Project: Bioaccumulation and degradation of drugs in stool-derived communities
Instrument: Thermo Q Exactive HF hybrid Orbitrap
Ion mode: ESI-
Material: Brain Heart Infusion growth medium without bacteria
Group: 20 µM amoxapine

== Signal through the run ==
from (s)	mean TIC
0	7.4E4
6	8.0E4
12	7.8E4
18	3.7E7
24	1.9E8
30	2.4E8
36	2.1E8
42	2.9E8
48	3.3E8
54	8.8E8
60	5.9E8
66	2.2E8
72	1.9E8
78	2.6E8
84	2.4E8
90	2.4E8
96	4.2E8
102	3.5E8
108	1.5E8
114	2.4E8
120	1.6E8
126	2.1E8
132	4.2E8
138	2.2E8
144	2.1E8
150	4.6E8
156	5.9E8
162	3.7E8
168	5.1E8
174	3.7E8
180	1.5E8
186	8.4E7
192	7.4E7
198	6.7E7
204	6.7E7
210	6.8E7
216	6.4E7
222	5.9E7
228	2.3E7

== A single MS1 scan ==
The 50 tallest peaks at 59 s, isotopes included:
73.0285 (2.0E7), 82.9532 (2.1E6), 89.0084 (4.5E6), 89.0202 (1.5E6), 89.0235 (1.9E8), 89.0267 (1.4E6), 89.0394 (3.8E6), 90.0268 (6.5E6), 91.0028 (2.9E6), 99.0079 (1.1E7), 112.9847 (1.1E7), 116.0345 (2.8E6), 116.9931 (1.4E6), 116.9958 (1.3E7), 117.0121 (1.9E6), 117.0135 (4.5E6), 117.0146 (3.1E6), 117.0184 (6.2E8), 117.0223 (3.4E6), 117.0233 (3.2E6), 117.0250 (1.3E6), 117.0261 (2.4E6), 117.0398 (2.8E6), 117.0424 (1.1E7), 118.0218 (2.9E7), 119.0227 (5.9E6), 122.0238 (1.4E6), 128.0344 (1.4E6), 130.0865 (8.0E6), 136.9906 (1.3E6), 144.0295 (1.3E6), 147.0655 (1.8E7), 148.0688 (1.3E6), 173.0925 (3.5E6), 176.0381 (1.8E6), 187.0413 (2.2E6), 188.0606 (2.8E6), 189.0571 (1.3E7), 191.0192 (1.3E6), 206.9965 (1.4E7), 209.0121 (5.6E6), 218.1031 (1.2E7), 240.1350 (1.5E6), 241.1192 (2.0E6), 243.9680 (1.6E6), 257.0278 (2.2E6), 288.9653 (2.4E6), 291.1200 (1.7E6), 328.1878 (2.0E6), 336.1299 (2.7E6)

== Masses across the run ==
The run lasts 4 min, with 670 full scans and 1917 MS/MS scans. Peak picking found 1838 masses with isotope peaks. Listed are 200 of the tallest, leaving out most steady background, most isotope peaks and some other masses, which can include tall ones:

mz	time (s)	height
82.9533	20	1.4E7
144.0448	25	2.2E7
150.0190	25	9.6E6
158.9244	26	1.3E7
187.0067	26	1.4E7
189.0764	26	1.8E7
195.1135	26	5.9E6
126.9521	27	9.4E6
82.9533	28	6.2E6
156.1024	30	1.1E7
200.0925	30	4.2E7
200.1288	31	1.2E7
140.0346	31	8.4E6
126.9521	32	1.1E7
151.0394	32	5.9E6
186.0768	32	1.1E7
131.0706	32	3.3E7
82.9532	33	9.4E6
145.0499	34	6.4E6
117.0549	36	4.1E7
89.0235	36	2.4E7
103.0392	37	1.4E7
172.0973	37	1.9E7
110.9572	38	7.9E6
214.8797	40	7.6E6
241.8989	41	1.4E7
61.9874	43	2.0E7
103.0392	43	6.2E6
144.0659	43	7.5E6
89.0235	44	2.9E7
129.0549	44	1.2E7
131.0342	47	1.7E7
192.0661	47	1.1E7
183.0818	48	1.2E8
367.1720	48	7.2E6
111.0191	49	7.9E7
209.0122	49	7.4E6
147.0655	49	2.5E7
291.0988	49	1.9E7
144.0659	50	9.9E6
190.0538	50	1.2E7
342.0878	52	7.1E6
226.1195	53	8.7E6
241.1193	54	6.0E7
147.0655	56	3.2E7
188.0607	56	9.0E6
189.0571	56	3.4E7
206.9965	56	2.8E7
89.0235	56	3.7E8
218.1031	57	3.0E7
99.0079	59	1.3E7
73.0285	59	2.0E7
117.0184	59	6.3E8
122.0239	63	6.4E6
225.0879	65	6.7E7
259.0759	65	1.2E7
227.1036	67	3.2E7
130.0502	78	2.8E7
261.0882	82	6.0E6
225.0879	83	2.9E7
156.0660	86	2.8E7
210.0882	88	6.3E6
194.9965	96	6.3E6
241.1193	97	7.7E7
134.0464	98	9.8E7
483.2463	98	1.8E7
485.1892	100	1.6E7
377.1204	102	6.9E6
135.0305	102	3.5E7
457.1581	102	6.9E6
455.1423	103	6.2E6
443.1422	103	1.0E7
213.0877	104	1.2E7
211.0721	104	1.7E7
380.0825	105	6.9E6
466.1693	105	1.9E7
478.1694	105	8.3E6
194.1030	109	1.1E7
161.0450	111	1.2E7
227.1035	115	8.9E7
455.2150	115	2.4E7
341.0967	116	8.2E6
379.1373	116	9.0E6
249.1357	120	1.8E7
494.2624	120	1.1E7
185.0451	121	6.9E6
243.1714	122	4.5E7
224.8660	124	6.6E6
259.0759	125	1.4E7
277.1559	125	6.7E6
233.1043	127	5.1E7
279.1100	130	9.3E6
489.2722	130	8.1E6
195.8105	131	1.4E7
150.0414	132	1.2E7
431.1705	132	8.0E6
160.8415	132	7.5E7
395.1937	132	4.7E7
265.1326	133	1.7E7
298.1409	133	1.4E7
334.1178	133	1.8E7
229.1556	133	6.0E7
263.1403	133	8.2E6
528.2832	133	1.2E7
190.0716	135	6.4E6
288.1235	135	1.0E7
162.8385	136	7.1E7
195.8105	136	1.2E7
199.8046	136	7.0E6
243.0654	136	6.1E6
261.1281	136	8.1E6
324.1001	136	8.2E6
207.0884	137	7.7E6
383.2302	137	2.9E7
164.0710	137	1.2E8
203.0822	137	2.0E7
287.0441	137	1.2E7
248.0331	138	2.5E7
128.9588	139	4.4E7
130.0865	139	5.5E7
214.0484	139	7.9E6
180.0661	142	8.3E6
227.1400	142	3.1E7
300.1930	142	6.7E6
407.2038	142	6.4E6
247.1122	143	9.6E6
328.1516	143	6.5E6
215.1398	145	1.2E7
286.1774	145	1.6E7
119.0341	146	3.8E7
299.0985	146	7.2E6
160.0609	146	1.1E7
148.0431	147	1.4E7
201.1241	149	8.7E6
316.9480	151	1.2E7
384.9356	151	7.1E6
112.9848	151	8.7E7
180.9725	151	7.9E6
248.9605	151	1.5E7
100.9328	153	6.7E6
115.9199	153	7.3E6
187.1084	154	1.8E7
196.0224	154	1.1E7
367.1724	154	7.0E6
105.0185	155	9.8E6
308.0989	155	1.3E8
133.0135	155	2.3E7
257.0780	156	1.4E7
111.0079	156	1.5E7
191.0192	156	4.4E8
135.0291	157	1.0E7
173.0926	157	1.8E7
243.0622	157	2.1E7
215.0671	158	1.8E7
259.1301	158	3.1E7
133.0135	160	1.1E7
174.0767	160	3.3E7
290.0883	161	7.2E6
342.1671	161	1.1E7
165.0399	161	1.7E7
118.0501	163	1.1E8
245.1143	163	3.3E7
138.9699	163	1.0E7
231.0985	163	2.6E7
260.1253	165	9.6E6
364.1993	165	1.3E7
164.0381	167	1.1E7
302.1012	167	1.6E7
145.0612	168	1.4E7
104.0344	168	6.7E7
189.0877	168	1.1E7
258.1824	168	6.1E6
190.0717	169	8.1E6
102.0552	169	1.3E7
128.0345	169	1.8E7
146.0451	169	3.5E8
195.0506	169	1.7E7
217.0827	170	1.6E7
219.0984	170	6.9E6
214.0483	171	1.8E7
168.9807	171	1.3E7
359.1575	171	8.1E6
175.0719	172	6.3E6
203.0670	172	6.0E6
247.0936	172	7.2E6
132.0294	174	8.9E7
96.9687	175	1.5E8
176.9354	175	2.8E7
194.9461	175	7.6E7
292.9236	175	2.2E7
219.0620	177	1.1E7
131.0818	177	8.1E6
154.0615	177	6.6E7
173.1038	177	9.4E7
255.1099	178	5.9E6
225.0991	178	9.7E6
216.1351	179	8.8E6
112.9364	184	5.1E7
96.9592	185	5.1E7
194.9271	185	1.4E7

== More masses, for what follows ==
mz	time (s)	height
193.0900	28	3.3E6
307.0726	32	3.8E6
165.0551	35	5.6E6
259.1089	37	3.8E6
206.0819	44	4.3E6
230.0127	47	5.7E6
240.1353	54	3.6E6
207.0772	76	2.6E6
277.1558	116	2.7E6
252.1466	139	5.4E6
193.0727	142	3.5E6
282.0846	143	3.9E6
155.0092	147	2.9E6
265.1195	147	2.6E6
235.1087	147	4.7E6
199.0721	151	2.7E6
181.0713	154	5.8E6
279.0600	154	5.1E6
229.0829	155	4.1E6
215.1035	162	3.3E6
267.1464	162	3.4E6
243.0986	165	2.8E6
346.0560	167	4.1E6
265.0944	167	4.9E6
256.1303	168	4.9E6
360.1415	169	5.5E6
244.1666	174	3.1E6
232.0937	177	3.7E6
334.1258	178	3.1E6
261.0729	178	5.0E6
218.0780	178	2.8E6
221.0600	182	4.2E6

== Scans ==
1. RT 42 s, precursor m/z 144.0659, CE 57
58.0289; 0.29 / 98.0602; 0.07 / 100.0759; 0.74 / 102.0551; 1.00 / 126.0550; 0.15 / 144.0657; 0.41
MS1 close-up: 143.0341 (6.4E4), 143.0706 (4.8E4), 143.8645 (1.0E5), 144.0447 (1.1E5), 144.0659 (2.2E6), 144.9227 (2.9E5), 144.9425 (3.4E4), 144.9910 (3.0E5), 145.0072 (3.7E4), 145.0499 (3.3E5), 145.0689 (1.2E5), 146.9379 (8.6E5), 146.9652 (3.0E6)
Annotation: [M-H]-, C6H11NO3, C(CCN=C(C)O)C(=O)O, 4-acetamidobutanoate [level 2] A positional isomer or stereoisomer could give the same spectrum.
Assigned peaks:
  144.0657: C6H10NO3- precursor
  126.0550: C6H8NO2- (loss of H2O)
  102.0551: C4H8NO2- (loss of C2H2O)
  100.0759: C5H10NO- (loss of CO2)
  98.0602: C5H8NO- (loss of CH2O2)
  58.0289: C2H4NO- (loss of C4H6O2)

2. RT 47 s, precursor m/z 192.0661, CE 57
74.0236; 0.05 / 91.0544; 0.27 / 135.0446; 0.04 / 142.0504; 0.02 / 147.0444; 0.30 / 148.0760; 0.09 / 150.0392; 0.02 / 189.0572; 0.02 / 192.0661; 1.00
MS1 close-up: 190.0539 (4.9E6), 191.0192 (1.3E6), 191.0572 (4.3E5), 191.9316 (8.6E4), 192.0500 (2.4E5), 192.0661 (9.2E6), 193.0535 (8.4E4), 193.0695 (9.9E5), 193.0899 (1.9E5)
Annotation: Likely N-Formyl-phenylalanine, O=CNC(Cc1ccccc1)C(=O)O (C10H11NO3, [M-H]-).
Assigned peaks:
  192.0661: C10H10NO3- precursor
  148.0760: C9H10NO- (loss of CO2)
  147.0444: C9H7O2- (loss of CH3NO)
  142.0504: C6H8NO3- (loss of C4H2)
  135.0446: C8H7O2- (loss of C2H3NO)
  91.0544: C7H7- (*Cc1ccccc1)
  74.0236: C2H4NO2- glycinate
Candidates for C10H11NO3 [M-H]-, with the chance of each:
  0.79 N-Formyl-phenylalanine, O=CNC(Cc1ccccc1)C(=O)O
  0.21 something else

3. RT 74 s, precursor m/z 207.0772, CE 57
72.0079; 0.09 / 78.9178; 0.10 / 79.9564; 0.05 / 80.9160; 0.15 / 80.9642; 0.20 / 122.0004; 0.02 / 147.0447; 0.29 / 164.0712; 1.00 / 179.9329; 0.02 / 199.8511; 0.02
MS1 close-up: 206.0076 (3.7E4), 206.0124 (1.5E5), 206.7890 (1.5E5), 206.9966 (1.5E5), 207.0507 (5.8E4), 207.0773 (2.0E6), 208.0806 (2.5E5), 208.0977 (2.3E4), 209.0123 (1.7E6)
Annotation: Likely N-carbamoylphenylalanine, NC(=O)NC(Cc1ccccc1)C(=O)O (C10H12N2O3, [M-H]-).
Assigned peaks:
  164.0712: C9H10NO2- (loss of HNCO)
  147.0447: C9H7O2- (*C(Cc1ccccc1)C(=O)O)
  72.0079: C2H2NO2-
Candidates for C10H12N2O3 [M-H]-, with the chance of each:
  0.77 N-carbamoylphenylalanine, NC(=O)NC(Cc1ccccc1)C(=O)O
  0.23 something else

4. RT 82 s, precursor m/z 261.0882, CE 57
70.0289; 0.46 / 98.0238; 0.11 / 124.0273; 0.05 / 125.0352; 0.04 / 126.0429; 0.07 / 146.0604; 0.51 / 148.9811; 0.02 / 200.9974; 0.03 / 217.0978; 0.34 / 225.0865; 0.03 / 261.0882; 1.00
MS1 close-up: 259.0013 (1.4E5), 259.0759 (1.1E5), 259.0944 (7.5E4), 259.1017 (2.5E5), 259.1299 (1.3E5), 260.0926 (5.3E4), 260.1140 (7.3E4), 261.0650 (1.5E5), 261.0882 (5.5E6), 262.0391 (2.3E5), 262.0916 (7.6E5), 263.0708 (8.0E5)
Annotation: [M-H]- of C13H14N2O4; a weak lead is O=C(O)CC1NC(=O)C(Cc2ccccc2)NC1=O or something close to it.
Assigned peaks:
  261.0882: C13H13N2O4- precursor
  217.0978: C12H13N2O2- (loss of CO2)
  146.0604: C9H8NO-
  125.0352: C5H5N2O2-
  98.0238: C4H4NO2-
  70.0289: C3H4NO-

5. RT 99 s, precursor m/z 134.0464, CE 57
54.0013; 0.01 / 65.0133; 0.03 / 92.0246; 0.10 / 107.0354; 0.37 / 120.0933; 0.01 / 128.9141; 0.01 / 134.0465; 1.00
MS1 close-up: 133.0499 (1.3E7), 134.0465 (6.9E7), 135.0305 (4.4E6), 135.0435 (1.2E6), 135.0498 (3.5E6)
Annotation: [M-H]- of C5H5N5; best candidate, uncertain: Adenine, Nc1nc[nH]c2ncnc1-2. A better scan would help confirm this.
Assigned peaks:
  134.0465: C5H4N5- precursor
  107.0354: C4H3N4- (loss of HCN)
  92.0246: C4H2N3- (loss of CH2N2)
  65.0133: C3HN2- (loss of C2H3N3)
Candidates for C5H5N5 [M-H]-, with the chance of each:
  0.61 Adenine, Nc1nc[nH]c2ncnc1-2
  0.39 something else

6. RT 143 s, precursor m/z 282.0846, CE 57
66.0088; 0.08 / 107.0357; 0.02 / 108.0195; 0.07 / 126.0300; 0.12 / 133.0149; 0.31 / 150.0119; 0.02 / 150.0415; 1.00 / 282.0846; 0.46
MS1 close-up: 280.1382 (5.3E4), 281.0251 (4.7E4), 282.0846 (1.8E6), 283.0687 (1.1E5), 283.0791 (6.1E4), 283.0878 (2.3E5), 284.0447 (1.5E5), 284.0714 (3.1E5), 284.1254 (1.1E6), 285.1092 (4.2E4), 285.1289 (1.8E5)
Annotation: [M-H]-, C10H13N5O5, Nc1nc(=O)c2ncn(C3OC(CO)C(O)C3O)c2[nH]1, Guanosine [level 2].
Assigned peaks:
  282.0846: C10H12N5O5- precursor
  150.0415: C5H4N5O- (*n1cnc2c(=O)nc(N)[nH]c21)
  126.0300: C4H4N3O2-
  108.0195: C4H2N3O-

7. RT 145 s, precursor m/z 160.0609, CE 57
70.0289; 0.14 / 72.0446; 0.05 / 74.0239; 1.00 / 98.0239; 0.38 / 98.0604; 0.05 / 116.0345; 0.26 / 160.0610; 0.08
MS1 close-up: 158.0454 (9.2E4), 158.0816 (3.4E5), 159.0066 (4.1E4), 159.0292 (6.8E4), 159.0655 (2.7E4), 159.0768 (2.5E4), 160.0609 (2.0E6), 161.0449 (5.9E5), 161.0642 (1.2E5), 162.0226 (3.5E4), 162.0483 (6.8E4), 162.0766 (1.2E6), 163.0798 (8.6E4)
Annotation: [M-H]- of C6H11NO4; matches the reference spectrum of CC(=O)NC(C(=O)O)C(C)O. A positional isomer or stereoisomer could give the same spectrum.
Assigned peaks:
  160.0610: C6H10NO4- precursor
  116.0345: C4H6NO3- (loss of C2H4O)
  98.0239: C4H4NO2- (loss of C2H6O2)
  74.0239: C2H4NO2- glycinate
  72.0446: C3H6NO- (loss of C3H4O3)
  70.0289: C3H4NO- (loss of C3H6O3)

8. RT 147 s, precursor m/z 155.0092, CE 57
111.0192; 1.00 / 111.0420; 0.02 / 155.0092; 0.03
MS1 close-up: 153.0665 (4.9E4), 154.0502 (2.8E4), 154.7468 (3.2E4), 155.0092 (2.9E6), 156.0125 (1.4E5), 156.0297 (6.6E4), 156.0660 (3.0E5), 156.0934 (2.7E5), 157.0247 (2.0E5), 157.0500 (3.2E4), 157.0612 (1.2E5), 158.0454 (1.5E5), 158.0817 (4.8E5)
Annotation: [M-H]- of C5H4N2O4; best candidate, uncertain: Orotic acid, O=C(O)c1cc(O)nc(O)n1.
Assigned peaks:
  155.0092: C5H3N2O4- precursor
  111.0192: C4H3N2O2- (loss of CO2)
Candidates for C5H4N2O4 [M-H]-, with the chance of each:
  0.56 Orotic acid, O=C(O)c1cc(O)nc(O)n1
  0.44 something else

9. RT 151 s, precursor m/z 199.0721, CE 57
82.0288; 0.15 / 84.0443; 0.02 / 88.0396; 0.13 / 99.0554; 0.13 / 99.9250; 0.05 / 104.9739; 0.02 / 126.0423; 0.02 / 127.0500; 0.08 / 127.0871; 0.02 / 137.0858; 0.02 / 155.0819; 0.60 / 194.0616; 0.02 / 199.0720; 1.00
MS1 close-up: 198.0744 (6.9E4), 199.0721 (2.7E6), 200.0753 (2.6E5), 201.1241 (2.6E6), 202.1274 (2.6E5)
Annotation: [M-H]- of C8H12N2O4; probably 2-[[(2S)-5-oxopyrrolidine-2-carbonyl]amino]propanoic acid, CC(NC(=O)C1CCC(=O)N1)C(=O)O or a near isomer.
Assigned peaks:
  199.0720: C8H11N2O4- precursor
  155.0819: C7H11N2O2- (loss of CO2)
  127.0500: C5H7N2O2- (loss of C3H4O2)
  99.0554: C4H7N2O-
  88.0396: C3H6NO2-
  82.0288: C4H4NO-

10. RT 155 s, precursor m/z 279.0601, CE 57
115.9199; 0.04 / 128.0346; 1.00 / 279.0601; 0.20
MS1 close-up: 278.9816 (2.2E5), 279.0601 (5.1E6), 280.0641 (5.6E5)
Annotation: [M+Na-2H]- of C10H14N2O6; a weak lead is PyroGlu-Glu, O=C(O)CCC(NC(=O)C1CCC(=O)N1)C(=O)O or something close to it. Another ion of the same compound would help confirm this.
Assigned peaks:
  279.0601: C10H12N2NaO6- precursor
  128.0346: C5H6NO3-

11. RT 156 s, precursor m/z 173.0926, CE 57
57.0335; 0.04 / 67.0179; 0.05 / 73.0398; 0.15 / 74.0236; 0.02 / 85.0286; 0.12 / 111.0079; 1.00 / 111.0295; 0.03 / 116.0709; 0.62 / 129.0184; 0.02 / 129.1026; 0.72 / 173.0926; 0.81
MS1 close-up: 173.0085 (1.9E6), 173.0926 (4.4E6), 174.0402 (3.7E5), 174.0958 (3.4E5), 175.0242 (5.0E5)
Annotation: [M-H]- of C7H14N2O3; a weak lead is Gly-Val, CC(C)C(NC(=O)CN)C(=O)O or something close to it.
Assigned peaks:
  173.0926: C7H13N2O3- precursor
  129.1026: C6H13N2O- (loss of CO2)
  116.0709: C5H10NO2- (loss of C2H3NO)
  85.0286: C4H5O2- (loss of C3H8N2O)
  73.0398: C2H5N2O-
  67.0179: C4H3O-
  57.0335: C3H5O-

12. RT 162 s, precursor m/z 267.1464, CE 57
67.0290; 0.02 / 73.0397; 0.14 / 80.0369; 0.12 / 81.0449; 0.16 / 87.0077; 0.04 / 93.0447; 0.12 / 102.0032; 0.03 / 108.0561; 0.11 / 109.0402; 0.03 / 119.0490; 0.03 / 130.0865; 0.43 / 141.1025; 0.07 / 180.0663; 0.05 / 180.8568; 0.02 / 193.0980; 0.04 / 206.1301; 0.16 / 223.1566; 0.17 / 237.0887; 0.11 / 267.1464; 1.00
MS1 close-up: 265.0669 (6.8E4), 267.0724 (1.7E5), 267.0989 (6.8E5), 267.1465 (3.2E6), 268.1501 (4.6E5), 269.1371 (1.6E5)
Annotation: [M-H]- of C12H20N4O3; a weak lead is Histidinyl-Leucine, CC(C)CC(NC(=O)C(N)Cc1c[nH]cn1)C(=O)O or something close to it.
Assigned peaks:
  267.1464: C12H19N4O3- precursor
  223.1566: C11H19N4O- (loss of CO2)
  206.1301: C11H16N3O- (loss of CH3NO2)
  193.0980: C10H13N2O2- (loss of C2H6N2O)
  180.0663: C9H10NO3- (loss of C3H9N3)
  141.1025: C7H13N2O-
  130.0865: C6H12NO2-
  119.0490: C8H7O-
  109.0402: C5H5N2O-
  108.0561: C5H6N3-
  93.0447: C5H5N2-
  87.0077: C3H3O3-
  81.0449: C4H5N2-
  73.0397: C2H5N2O-
  67.0290: C3H3N2-
Candidates for C12H20N4O3 [M-H]-, with the chance of each:
  0.26 Histidinyl-Leucine, CC(C)CC(NC(=O)C(N)Cc1c[nH]cn1)C(=O)O
  0.16 Histidinyl-Isoleucine, CCC(C)C(NC(=O)C(N)Cc1c[nH]cn1)C(=O)O
  0.58 something else

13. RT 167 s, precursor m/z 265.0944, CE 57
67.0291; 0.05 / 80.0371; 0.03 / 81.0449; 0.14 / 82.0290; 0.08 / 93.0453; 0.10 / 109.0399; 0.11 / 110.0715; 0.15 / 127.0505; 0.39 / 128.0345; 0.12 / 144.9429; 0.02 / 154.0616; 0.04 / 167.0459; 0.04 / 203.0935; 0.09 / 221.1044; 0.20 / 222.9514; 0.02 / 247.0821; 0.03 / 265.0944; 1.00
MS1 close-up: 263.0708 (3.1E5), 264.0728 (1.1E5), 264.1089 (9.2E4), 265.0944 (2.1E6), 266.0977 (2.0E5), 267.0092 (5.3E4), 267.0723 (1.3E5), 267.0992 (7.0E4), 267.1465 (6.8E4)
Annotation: [M-H]- of C11H14N4O4; probably O=C1CCC(C(=O)NC(Cc2cnc[nH]2)C(=O)O)N1 or a near isomer.
Assigned peaks:
  265.0944: C11H13N4O4- precursor
  247.0821: C11H11N4O3- (loss of H2O)
  221.1044: C10H13N4O2- (loss of CO2)
  203.0935: C10H11N4O- (loss of CH2O3)
  167.0459: C7H7N2O3- (loss of C4H6N2O)
  154.0616: C6H8N3O2-
  128.0345: C5H6NO3-
  127.0505: C5H7N2O2-
  110.0715: C5H8N3-
  109.0399: C5H5N2O-
  93.0453: C5H5N2-
  82.0290: C4H4NO-
  81.0449: C4H5N2-
  67.0291: C3H3N2-

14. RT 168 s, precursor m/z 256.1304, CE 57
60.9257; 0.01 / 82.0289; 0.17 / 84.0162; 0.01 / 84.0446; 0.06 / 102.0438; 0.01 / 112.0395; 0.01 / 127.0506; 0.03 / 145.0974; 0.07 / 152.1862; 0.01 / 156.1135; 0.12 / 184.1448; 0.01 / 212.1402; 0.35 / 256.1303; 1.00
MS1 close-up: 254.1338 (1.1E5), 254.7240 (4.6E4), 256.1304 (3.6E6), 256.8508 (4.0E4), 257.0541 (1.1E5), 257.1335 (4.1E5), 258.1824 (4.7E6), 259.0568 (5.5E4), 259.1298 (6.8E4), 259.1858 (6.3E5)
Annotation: [M-H]- of C11H19N3O4; probably PyroGlu-Lys, NCCCCC(NC(=O)C1CCC(=O)N1)C(=O)O or a near isomer.
Assigned peaks:
  256.1303: C11H18N3O4- precursor
  212.1402: C10H18N3O2- (loss of CO2)
  156.1135: C7H14N3O-
  145.0974: C6H13N2O2-
  127.0506: C5H7N2O2-
  112.0395: C5H6NO2-
  84.0446: C4H6NO-
  82.0289: C4H4NO-

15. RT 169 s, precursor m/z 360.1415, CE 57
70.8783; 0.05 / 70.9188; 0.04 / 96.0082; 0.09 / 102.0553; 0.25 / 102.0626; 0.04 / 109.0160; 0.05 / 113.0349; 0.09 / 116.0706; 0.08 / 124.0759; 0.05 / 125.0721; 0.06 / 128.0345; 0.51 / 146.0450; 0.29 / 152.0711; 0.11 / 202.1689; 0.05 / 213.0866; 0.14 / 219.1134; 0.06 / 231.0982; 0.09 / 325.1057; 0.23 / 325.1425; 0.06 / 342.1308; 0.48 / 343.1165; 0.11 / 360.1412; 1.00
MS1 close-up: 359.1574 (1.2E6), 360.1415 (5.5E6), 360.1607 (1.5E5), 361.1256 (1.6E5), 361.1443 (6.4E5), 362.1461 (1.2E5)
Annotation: [M-H]- of C14H23N3O8; a weak lead is Asp-Val-Glu, CC(C)C(NC(=O)C(N)CC(=O)O)C(=O)NC(CCC(=O)O)C(=O)O or something close to it. Likely class: Polypeptides.
Assigned peaks:
  360.1412: C14H22N3O8- precursor
  342.1308: C14H20N3O7- (loss of H2O)
  231.0982: C9H15N2O5-
  219.1134: C12H15N2O2-
  213.0866: C9H13N2O4-
  152.0711: C8H10NO2-
  146.0450: C5H8NO4-
  128.0345: C5H6NO3-
  125.0721: C6H9N2O-
  124.0759: C7H10NO-
  116.0706: C5H10NO2-
  113.0349: C4H5N2O2-
  102.0553: C4H8NO2-
  96.0082: C4H2NO2-

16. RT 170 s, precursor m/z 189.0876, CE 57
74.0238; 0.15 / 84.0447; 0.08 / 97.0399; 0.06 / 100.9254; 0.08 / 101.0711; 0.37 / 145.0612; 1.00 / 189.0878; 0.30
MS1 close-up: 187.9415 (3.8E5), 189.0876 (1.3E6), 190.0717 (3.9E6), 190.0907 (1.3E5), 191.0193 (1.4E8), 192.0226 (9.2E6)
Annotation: [M-H]- of C7H14N2O4; a weak lead is alanyl-threonine, CC(N)C(=O)NC(C(=O)O)C(C)O or something close to it. Likely class: Carboxylic acids and derivatives.
Assigned peaks:
  189.0878: C7H13N2O4- precursor
  145.0612: C5H9N2O3- (loss of C2H4O)
  101.0711: C4H9N2O- (loss of C3H4O3)
  97.0399: C4H5N2O- (loss of C3H8O3)
  84.0447: C4H6NO-
  74.0238: C2H4NO2-

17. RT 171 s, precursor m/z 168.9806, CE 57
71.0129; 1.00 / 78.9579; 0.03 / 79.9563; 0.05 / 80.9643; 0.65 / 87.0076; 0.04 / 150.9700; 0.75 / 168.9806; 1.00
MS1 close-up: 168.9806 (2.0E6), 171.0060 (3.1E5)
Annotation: Likely 3-sulfolactic acid, O=C(O)C(O)CS(=O)(=O)O (C3H6O6S, [M-H]-).
Assigned peaks:
  168.9806: C3H5O6S- precursor
  150.9700: C3H3O5S- (loss of H2O)
  80.9643: HO3S- (loss of C3H4O3)
  71.0129: C3H3O2- (loss of H2O4S)
Candidates for C3H6O6S [M-H]-, with the chance of each:
  0.77 3-sulfolactic acid, O=C(O)C(O)CS(=O)(=O)O
  0.23 something else

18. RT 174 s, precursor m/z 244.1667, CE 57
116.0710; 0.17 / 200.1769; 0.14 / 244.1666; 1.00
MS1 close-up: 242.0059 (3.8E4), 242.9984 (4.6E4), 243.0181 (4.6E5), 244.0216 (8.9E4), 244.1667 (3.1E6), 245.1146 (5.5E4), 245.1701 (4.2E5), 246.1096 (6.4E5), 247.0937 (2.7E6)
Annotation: [M-H]- of C11H23N3O3; a weak lead is Lysylvaline, CC(C)C(NC(=O)C(N)CCCCN)C(=O)O or something close to it.
Assigned peaks:
  244.1666: C11H22N3O3- precursor
  200.1769: C10H22N3O- (loss of CO2)
  116.0710: C5H10NO2-

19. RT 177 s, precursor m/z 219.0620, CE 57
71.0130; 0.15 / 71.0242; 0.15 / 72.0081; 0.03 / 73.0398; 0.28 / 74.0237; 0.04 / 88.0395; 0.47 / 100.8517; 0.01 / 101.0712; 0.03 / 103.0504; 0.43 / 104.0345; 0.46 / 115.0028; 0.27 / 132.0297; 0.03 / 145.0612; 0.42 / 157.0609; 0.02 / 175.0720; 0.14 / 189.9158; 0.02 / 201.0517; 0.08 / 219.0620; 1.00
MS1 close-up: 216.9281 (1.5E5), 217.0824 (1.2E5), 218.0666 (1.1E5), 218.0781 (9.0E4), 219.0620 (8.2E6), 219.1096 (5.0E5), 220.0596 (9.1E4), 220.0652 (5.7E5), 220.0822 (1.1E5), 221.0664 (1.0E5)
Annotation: [M-H]- of C7H12N2O6; a weak lead is H-ser-asp-oh, NC(CO)C(=O)NC(CC(=O)O)C(=O)O or something close to it.
Assigned peaks:
  219.0620: C7H11N2O6- precursor
  201.0517: C7H9N2O5- (loss of H2O)
  175.0720: C6H11N2O4- (loss of CO2)
  145.0612: C5H9N2O3- (loss of C2H2O3)
  132.0297: C4H6NO4- (loss of C3H5NO2)
  115.0028: C4H3O4-
  104.0345: C3H6NO3-
  103.0504: C3H7N2O2-
  101.0712: C4H9N2O-
  88.0395: C3H6NO2-
  74.0237: C2H4NO2-
  73.0398: C2H5N2O-
  72.0081: C2H2NO2-
  71.0242: C2H3N2O-
  71.0130: C3H3O2-

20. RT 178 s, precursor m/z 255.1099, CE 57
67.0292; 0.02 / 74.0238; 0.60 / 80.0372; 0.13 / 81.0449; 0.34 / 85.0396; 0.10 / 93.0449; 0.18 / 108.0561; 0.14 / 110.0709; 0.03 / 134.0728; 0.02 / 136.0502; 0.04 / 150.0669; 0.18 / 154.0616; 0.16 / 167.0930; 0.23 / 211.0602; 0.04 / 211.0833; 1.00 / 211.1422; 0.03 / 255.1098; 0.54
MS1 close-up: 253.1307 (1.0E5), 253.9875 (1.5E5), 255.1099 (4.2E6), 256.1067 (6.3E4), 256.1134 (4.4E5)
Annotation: [M-H]- of C10H16N4O4; probably Histidylthreonine, CC(O)C(NC(=O)C(N)Cc1c[nH]cn1)C(=O)O or a near isomer. Likely class: Carboxylic acids and derivatives.
Assigned peaks:
  255.1098: C10H15N4O4- precursor
  211.0833: C8H11N4O3- (loss of C2H4O)
  167.0930: C7H11N4O- (loss of C3H4O3)
  154.0616: C6H8N3O2-
  150.0669: C7H8N3O-
  136.0502: C6H6N3O-
  108.0561: C5H6N3-
  93.0449: C5H5N2-
  85.0396: C3H5N2O-
  81.0449: C4H5N2-
  74.0238: C2H4NO2-

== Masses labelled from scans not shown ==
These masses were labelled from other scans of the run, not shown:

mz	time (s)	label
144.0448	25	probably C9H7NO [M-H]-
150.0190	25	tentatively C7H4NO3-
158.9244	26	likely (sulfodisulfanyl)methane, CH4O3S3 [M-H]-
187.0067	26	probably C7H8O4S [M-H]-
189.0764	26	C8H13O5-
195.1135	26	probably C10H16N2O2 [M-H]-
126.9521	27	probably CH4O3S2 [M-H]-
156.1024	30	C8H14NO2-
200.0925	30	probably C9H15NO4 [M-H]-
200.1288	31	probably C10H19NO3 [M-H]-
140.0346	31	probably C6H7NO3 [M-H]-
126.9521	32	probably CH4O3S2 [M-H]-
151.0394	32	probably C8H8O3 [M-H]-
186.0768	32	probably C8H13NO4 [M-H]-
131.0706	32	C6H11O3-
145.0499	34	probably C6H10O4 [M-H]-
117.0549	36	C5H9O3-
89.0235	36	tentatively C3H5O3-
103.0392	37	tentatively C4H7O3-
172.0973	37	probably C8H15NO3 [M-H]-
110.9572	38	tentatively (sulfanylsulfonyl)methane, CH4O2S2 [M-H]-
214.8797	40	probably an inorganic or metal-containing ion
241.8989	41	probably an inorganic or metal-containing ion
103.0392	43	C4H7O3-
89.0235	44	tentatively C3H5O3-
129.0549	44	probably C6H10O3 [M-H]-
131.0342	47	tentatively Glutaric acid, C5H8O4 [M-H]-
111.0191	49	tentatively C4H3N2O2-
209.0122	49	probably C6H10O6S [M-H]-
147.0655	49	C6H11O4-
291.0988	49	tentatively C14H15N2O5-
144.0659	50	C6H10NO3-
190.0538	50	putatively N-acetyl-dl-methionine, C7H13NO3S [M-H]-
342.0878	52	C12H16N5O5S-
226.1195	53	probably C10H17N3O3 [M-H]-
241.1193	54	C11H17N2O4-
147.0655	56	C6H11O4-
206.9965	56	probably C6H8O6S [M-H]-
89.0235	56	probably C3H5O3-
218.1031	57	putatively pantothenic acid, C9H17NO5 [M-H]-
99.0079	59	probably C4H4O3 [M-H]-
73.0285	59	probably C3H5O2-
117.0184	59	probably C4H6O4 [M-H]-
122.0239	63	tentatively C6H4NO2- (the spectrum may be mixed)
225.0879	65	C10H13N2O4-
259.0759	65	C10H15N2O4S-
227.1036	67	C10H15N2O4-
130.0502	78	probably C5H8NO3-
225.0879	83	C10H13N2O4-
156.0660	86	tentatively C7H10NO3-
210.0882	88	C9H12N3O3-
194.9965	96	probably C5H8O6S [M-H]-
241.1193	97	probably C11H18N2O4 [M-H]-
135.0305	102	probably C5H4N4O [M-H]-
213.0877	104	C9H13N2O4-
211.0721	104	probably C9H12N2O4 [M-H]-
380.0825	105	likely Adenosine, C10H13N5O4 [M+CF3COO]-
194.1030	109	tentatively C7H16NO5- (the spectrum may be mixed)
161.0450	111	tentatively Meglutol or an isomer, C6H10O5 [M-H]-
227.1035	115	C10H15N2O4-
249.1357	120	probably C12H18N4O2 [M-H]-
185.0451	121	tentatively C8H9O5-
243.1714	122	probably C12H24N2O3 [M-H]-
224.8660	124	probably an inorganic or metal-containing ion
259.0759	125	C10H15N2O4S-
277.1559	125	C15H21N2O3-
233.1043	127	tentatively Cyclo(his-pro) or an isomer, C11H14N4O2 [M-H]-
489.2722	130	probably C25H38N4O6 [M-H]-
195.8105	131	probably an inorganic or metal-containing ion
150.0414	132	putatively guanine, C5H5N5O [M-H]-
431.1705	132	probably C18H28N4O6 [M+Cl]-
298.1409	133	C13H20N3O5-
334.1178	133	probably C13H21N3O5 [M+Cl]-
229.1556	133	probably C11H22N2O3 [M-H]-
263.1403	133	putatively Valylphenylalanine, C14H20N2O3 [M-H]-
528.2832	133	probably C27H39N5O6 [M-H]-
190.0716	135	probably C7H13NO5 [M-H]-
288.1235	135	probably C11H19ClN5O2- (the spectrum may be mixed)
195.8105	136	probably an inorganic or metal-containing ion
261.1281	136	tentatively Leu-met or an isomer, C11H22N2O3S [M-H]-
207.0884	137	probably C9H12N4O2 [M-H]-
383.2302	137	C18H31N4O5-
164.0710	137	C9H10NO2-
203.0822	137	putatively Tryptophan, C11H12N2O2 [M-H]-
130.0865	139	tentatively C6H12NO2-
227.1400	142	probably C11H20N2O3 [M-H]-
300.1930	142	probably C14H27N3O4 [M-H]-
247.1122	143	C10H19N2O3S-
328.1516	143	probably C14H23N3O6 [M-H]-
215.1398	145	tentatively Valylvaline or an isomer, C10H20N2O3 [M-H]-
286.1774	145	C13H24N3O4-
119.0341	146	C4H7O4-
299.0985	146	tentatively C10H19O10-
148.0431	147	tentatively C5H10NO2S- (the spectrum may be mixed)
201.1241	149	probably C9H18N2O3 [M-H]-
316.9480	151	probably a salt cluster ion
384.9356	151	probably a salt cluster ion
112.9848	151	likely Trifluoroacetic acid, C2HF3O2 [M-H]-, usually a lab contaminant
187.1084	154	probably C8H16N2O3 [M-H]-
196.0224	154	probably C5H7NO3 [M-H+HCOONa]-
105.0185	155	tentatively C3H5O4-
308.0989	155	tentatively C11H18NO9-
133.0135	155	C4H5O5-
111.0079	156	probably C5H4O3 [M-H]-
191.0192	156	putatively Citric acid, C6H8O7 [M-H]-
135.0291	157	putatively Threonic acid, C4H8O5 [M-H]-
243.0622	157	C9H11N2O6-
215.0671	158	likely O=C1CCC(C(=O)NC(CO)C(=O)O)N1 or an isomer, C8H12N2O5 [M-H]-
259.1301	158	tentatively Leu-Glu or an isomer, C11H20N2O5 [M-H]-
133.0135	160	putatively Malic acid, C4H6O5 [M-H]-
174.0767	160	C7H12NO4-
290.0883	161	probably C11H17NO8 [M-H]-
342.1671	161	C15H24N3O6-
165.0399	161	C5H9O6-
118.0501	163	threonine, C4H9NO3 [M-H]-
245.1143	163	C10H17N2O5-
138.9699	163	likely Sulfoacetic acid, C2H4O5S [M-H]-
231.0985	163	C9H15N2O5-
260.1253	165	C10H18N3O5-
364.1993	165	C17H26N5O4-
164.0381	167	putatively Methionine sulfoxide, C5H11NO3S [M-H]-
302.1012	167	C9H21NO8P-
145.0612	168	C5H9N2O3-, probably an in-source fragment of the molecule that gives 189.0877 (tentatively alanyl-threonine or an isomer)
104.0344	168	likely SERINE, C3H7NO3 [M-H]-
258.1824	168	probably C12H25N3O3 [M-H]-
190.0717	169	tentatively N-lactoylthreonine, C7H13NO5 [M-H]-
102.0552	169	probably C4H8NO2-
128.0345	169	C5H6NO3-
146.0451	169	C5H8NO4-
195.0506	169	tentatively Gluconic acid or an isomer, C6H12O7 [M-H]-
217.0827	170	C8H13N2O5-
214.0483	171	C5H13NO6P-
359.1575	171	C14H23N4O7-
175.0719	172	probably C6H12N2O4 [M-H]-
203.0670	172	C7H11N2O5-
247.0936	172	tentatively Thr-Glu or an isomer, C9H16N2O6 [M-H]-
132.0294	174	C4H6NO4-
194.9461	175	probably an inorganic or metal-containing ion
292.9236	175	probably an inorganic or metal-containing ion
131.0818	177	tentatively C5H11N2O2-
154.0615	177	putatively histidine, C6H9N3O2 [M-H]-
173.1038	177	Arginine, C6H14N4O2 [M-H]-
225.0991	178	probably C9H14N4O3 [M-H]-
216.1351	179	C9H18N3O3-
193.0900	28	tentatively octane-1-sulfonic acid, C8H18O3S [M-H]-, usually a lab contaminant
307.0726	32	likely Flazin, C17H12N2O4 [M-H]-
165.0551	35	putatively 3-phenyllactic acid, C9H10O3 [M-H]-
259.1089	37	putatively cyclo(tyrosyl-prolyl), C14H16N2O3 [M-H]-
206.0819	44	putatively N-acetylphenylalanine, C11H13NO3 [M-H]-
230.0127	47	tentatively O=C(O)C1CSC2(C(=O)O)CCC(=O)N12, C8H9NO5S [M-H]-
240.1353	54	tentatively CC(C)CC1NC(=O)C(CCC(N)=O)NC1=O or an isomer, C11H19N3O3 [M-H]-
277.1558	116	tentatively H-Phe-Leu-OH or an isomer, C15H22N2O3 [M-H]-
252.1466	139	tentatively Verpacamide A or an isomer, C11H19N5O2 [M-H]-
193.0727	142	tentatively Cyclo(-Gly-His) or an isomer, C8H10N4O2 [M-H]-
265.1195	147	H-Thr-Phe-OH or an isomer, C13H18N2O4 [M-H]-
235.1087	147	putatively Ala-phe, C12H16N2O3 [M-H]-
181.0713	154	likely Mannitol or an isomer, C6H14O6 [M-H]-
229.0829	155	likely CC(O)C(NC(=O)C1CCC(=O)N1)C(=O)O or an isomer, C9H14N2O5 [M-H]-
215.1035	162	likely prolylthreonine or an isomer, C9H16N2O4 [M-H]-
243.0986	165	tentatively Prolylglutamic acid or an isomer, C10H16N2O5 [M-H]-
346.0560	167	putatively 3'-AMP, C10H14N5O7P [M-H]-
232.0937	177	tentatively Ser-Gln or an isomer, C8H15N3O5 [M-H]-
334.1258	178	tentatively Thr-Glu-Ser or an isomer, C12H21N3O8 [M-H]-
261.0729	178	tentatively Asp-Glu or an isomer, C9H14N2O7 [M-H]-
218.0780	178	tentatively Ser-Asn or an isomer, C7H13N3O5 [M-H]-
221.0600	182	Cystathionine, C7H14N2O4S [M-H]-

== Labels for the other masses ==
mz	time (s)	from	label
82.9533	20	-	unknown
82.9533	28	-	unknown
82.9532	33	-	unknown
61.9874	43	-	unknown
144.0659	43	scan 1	putatively 4-acetamidobutanoate, C6H11NO3 [M-H]-
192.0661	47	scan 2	likely N-Formyl-phenylalanine, C10H11NO3 [M-H]-
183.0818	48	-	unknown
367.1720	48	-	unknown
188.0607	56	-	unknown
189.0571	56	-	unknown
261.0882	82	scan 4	tentatively O=C(O)CC1NC(=O)C(Cc2ccccc2)NC1=O or an isomer, C13H14N2O4 [M-H]-
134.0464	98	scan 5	tentatively Adenine, C5H5N5 [M-H]-
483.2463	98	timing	probably [2M-H]- of the molecule that gives 241.1193 (C11H18N2O4)
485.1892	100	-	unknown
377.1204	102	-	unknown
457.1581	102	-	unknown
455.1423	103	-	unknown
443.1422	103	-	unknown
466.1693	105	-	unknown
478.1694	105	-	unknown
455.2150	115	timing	probably [2M-H]- of the molecule that gives 227.1035 (C10H16N2O4)
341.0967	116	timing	probably [M+CF3COO]- of the molecule that gives 227.1035 (C10H16N2O4)
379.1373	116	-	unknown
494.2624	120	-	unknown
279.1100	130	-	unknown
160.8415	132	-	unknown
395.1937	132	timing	probably [M-H]- of the molecule that gives 431.1705 (C18H28N4O6)
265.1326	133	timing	probably [M+Cl]- of the molecule that gives 229.1556 (C11H22N2O3)
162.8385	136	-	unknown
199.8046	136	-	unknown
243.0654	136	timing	probably [M+Cl]- of the molecule that gives 207.0884 (C9H12N4O2)
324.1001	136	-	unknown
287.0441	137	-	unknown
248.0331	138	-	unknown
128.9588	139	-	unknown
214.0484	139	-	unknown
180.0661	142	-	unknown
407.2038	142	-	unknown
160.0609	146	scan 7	putatively CC(=O)NC(C(=O)O)C(C)O, C6H11NO4 [M-H]-
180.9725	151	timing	probably [M-H+HCOONa]- of the molecule that gives 112.9848 (likely Trifluoroacetic acid), usually a lab contaminant
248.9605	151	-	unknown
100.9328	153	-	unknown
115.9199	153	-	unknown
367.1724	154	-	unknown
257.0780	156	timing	probably [M-H]- of the molecule that gives 279.0600 (tentatively PyroGlu-Glu or an isomer)
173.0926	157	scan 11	tentatively Gly-Val or an isomer, C7H14N2O3 [M-H]-
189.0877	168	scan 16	tentatively alanyl-threonine or an isomer, C7H14N2O4 [M-H]-
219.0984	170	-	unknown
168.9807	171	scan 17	likely 3-sulfolactic acid, C3H6O6S [M-H]-
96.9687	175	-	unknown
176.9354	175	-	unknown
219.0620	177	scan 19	tentatively H-ser-asp-oh or an isomer, C7H12N2O6 [M-H]-
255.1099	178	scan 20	likely Histidylthreonine or an isomer, C10H16N4O4 [M-H]-
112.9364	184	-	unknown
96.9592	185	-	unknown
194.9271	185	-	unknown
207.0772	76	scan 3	likely N-carbamoylphenylalanine, C10H12N2O3 [M-H]-
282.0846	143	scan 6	putatively Guanosine, C10H13N5O5 [M-H]-
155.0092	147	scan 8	tentatively Orotic acid, C5H4N2O4 [M-H]-
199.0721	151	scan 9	likely 2-[[(2S)-5-oxopyrrolidine-2-carbonyl]amino]propanoic acid or an isomer, C8H12N2O4 [M-H]-
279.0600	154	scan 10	tentatively PyroGlu-Glu or an isomer, C10H14N2O6 [M+Na-2H]-
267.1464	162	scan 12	tentatively Histidinyl-Leucine or an isomer, C12H20N4O3 [M-H]-
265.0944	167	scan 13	likely O=C1CCC(C(=O)NC(Cc2cnc[nH]2)C(=O)O)N1 or an isomer, C11H14N4O4 [M-H]-
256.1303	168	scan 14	likely PyroGlu-Lys or an isomer, C11H19N3O4 [M-H]-
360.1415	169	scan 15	tentatively Asp-Val-Glu or an isomer, C14H23N3O8 [M-H]-
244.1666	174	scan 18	tentatively Lysylvaline or an isomer, C11H23N3O3 [M-H]-

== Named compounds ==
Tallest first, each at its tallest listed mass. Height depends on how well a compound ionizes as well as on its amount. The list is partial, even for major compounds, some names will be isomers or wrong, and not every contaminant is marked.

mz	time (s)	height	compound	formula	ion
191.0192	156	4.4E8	putatively Citric acid	C6H8O7	[M-H]-
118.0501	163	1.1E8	threonine	C4H9NO3	[M-H]-
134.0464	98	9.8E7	tentatively Adenine	C5H5N5	[M-H]-
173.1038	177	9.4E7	Arginine	C6H14N4O2	[M-H]-
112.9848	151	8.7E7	likely Trifluoroacetic acid, usually a lab contaminant	C2HF3O2	[M-H]-
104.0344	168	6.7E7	likely SERINE	C3H7NO3	[M-H]-
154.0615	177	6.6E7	putatively histidine	C6H9N3O2	[M-H]-
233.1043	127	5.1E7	tentatively Cyclo(his-pro) or an isomer	C11H14N4O2	[M-H]-
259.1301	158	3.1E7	tentatively Leu-Glu or an isomer	C11H20N2O5	[M-H]-
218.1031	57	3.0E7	putatively pantothenic acid	C9H17NO5	[M-H]-
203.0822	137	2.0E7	putatively Tryptophan	C11H12N2O2	[M-H]-
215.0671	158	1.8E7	likely O=C1CCC(C(=O)NC(CO)C(=O)O)N1 or an isomer	C8H12N2O5	[M-H]-
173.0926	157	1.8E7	tentatively Gly-Val or an isomer	C7H14N2O3	[M-H]-
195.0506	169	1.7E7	tentatively Gluconic acid or an isomer	C6H12O7	[M-H]-
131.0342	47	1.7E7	tentatively Glutaric acid	C5H8O4	[M-H]-
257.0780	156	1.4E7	tentatively PyroGlu-Glu or an isomer	C10H14N2O6	probably [M-H]-
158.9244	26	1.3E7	likely (sulfodisulfanyl)methane	CH4O3S3	[M-H]-
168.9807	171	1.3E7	likely 3-sulfolactic acid	C3H6O6S	[M-H]-
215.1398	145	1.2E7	tentatively Valylvaline or an isomer	C10H20N2O3	[M-H]-
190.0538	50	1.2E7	putatively N-acetyl-dl-methionine	C7H13NO3S	[M-H]-
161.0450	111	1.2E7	tentatively Meglutol or an isomer	C6H10O5	[M-H]-
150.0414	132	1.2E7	putatively guanine	C5H5N5O	[M-H]-
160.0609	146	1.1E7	putatively CC(=O)NC(C(=O)O)C(C)O	C6H11NO4	[M-H]-
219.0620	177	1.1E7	tentatively H-ser-asp-oh or an isomer	C7H12N2O6	[M-H]-
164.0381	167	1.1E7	putatively Methionine sulfoxide	C5H11NO3S	[M-H]-
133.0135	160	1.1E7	putatively Malic acid	C4H6O5	[M-H]-
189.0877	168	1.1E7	tentatively alanyl-threonine or an isomer	C7H14N2O4	[M-H]-
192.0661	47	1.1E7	likely N-Formyl-phenylalanine	C10H11NO3	[M-H]-
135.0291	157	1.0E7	putatively Threonic acid	C4H8O5	[M-H]-
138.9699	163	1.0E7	likely Sulfoacetic acid	C2H4O5S	[M-H]-
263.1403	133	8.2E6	putatively Valylphenylalanine	C14H20N2O3	[M-H]-
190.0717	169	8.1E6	tentatively N-lactoylthreonine	C7H13NO5	[M-H]-
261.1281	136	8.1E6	tentatively Leu-met or an isomer	C11H22N2O3S	[M-H]-
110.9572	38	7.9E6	tentatively (sulfanylsulfonyl)methane	CH4O2S2	[M-H]-
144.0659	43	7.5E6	putatively 4-acetamidobutanoate	C6H11NO3	[M-H]-
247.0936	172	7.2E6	tentatively Thr-Glu or an isomer	C9H16N2O6	[M-H]-
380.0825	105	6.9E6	likely Adenosine	C10H13N5O4	[M+CF3COO]-
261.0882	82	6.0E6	tentatively O=C(O)CC1NC(=O)C(Cc2ccccc2)NC1=O or an isomer	C13H14N2O4	[M-H]-
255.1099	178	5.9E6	likely Histidylthreonine or an isomer	C10H16N4O4	[M-H]-
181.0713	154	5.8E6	likely Mannitol or an isomer	C6H14O6	[M-H]-
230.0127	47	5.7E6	tentatively O=C(O)C1CSC2(C(=O)O)CCC(=O)N12	C8H9NO5S	[M-H]-
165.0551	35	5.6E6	putatively 3-phenyllactic acid	C9H10O3	[M-H]-
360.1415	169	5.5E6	tentatively Asp-Val-Glu or an isomer	C14H23N3O8	[M-H]-
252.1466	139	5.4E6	tentatively Verpacamide A or an isomer	C11H19N5O2	[M-H]-
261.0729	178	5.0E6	tentatively Asp-Glu or an isomer	C9H14N2O7	[M-H]-
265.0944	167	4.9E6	likely O=C1CCC(C(=O)NC(Cc2cnc[nH]2)C(=O)O)N1 or an isomer	C11H14N4O4	[M-H]-
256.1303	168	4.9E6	likely PyroGlu-Lys or an isomer	C11H19N3O4	[M-H]-
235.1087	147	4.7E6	putatively Ala-phe	C12H16N2O3	[M-H]-
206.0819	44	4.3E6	putatively N-acetylphenylalanine	C11H13NO3	[M-H]-
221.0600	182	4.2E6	Cystathionine	C7H14N2O4S	[M-H]-
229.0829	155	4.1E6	likely CC(O)C(NC(=O)C1CCC(=O)N1)C(=O)O or an isomer	C9H14N2O5	[M-H]-
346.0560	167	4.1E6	putatively 3'-AMP	C10H14N5O7P	[M-H]-
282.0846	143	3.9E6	putatively Guanosine	C10H13N5O5	[M-H]-
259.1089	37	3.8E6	putatively cyclo(tyrosyl-prolyl)	C14H16N2O3	[M-H]-
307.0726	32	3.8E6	likely Flazin	C17H12N2O4	[M-H]-
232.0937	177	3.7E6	tentatively Ser-Gln or an isomer	C8H15N3O5	[M-H]-
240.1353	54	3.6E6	tentatively CC(C)CC1NC(=O)C(CCC(N)=O)NC1=O or an isomer	C11H19N3O3	[M-H]-
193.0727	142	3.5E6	tentatively Cyclo(-Gly-His) or an isomer	C8H10N4O2	[M-H]-
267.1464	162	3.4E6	tentatively Histidinyl-Leucine or an isomer	C12H20N4O3	[M-H]-
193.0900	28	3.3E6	tentatively octane-1-sulfonic acid, usually a lab contaminant	C8H18O3S	[M-H]-
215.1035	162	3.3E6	likely prolylthreonine or an isomer	C9H16N2O4	[M-H]-
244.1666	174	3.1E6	tentatively Lysylvaline or an isomer	C11H23N3O3	[M-H]-
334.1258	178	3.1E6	tentatively Thr-Glu-Ser or an isomer	C12H21N3O8	[M-H]-
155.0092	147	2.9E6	tentatively Orotic acid	C5H4N2O4	[M-H]-
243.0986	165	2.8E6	tentatively Prolylglutamic acid or an isomer	C10H16N2O5	[M-H]-
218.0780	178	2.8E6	tentatively Ser-Asn or an isomer	C7H13N3O5	[M-H]-
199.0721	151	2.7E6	likely 2-[[(2S)-5-oxopyrrolidine-2-carbonyl]amino]propanoic acid or an isomer	C8H12N2O4	[M-H]-
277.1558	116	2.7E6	tentatively H-Phe-Leu-OH or an isomer	C15H22N2O3	[M-H]-
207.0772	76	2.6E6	likely N-carbamoylphenylalanine	C10H12N2O3	[M-H]-
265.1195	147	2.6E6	H-Thr-Phe-OH or an isomer	C13H18N2O4	[M-H]-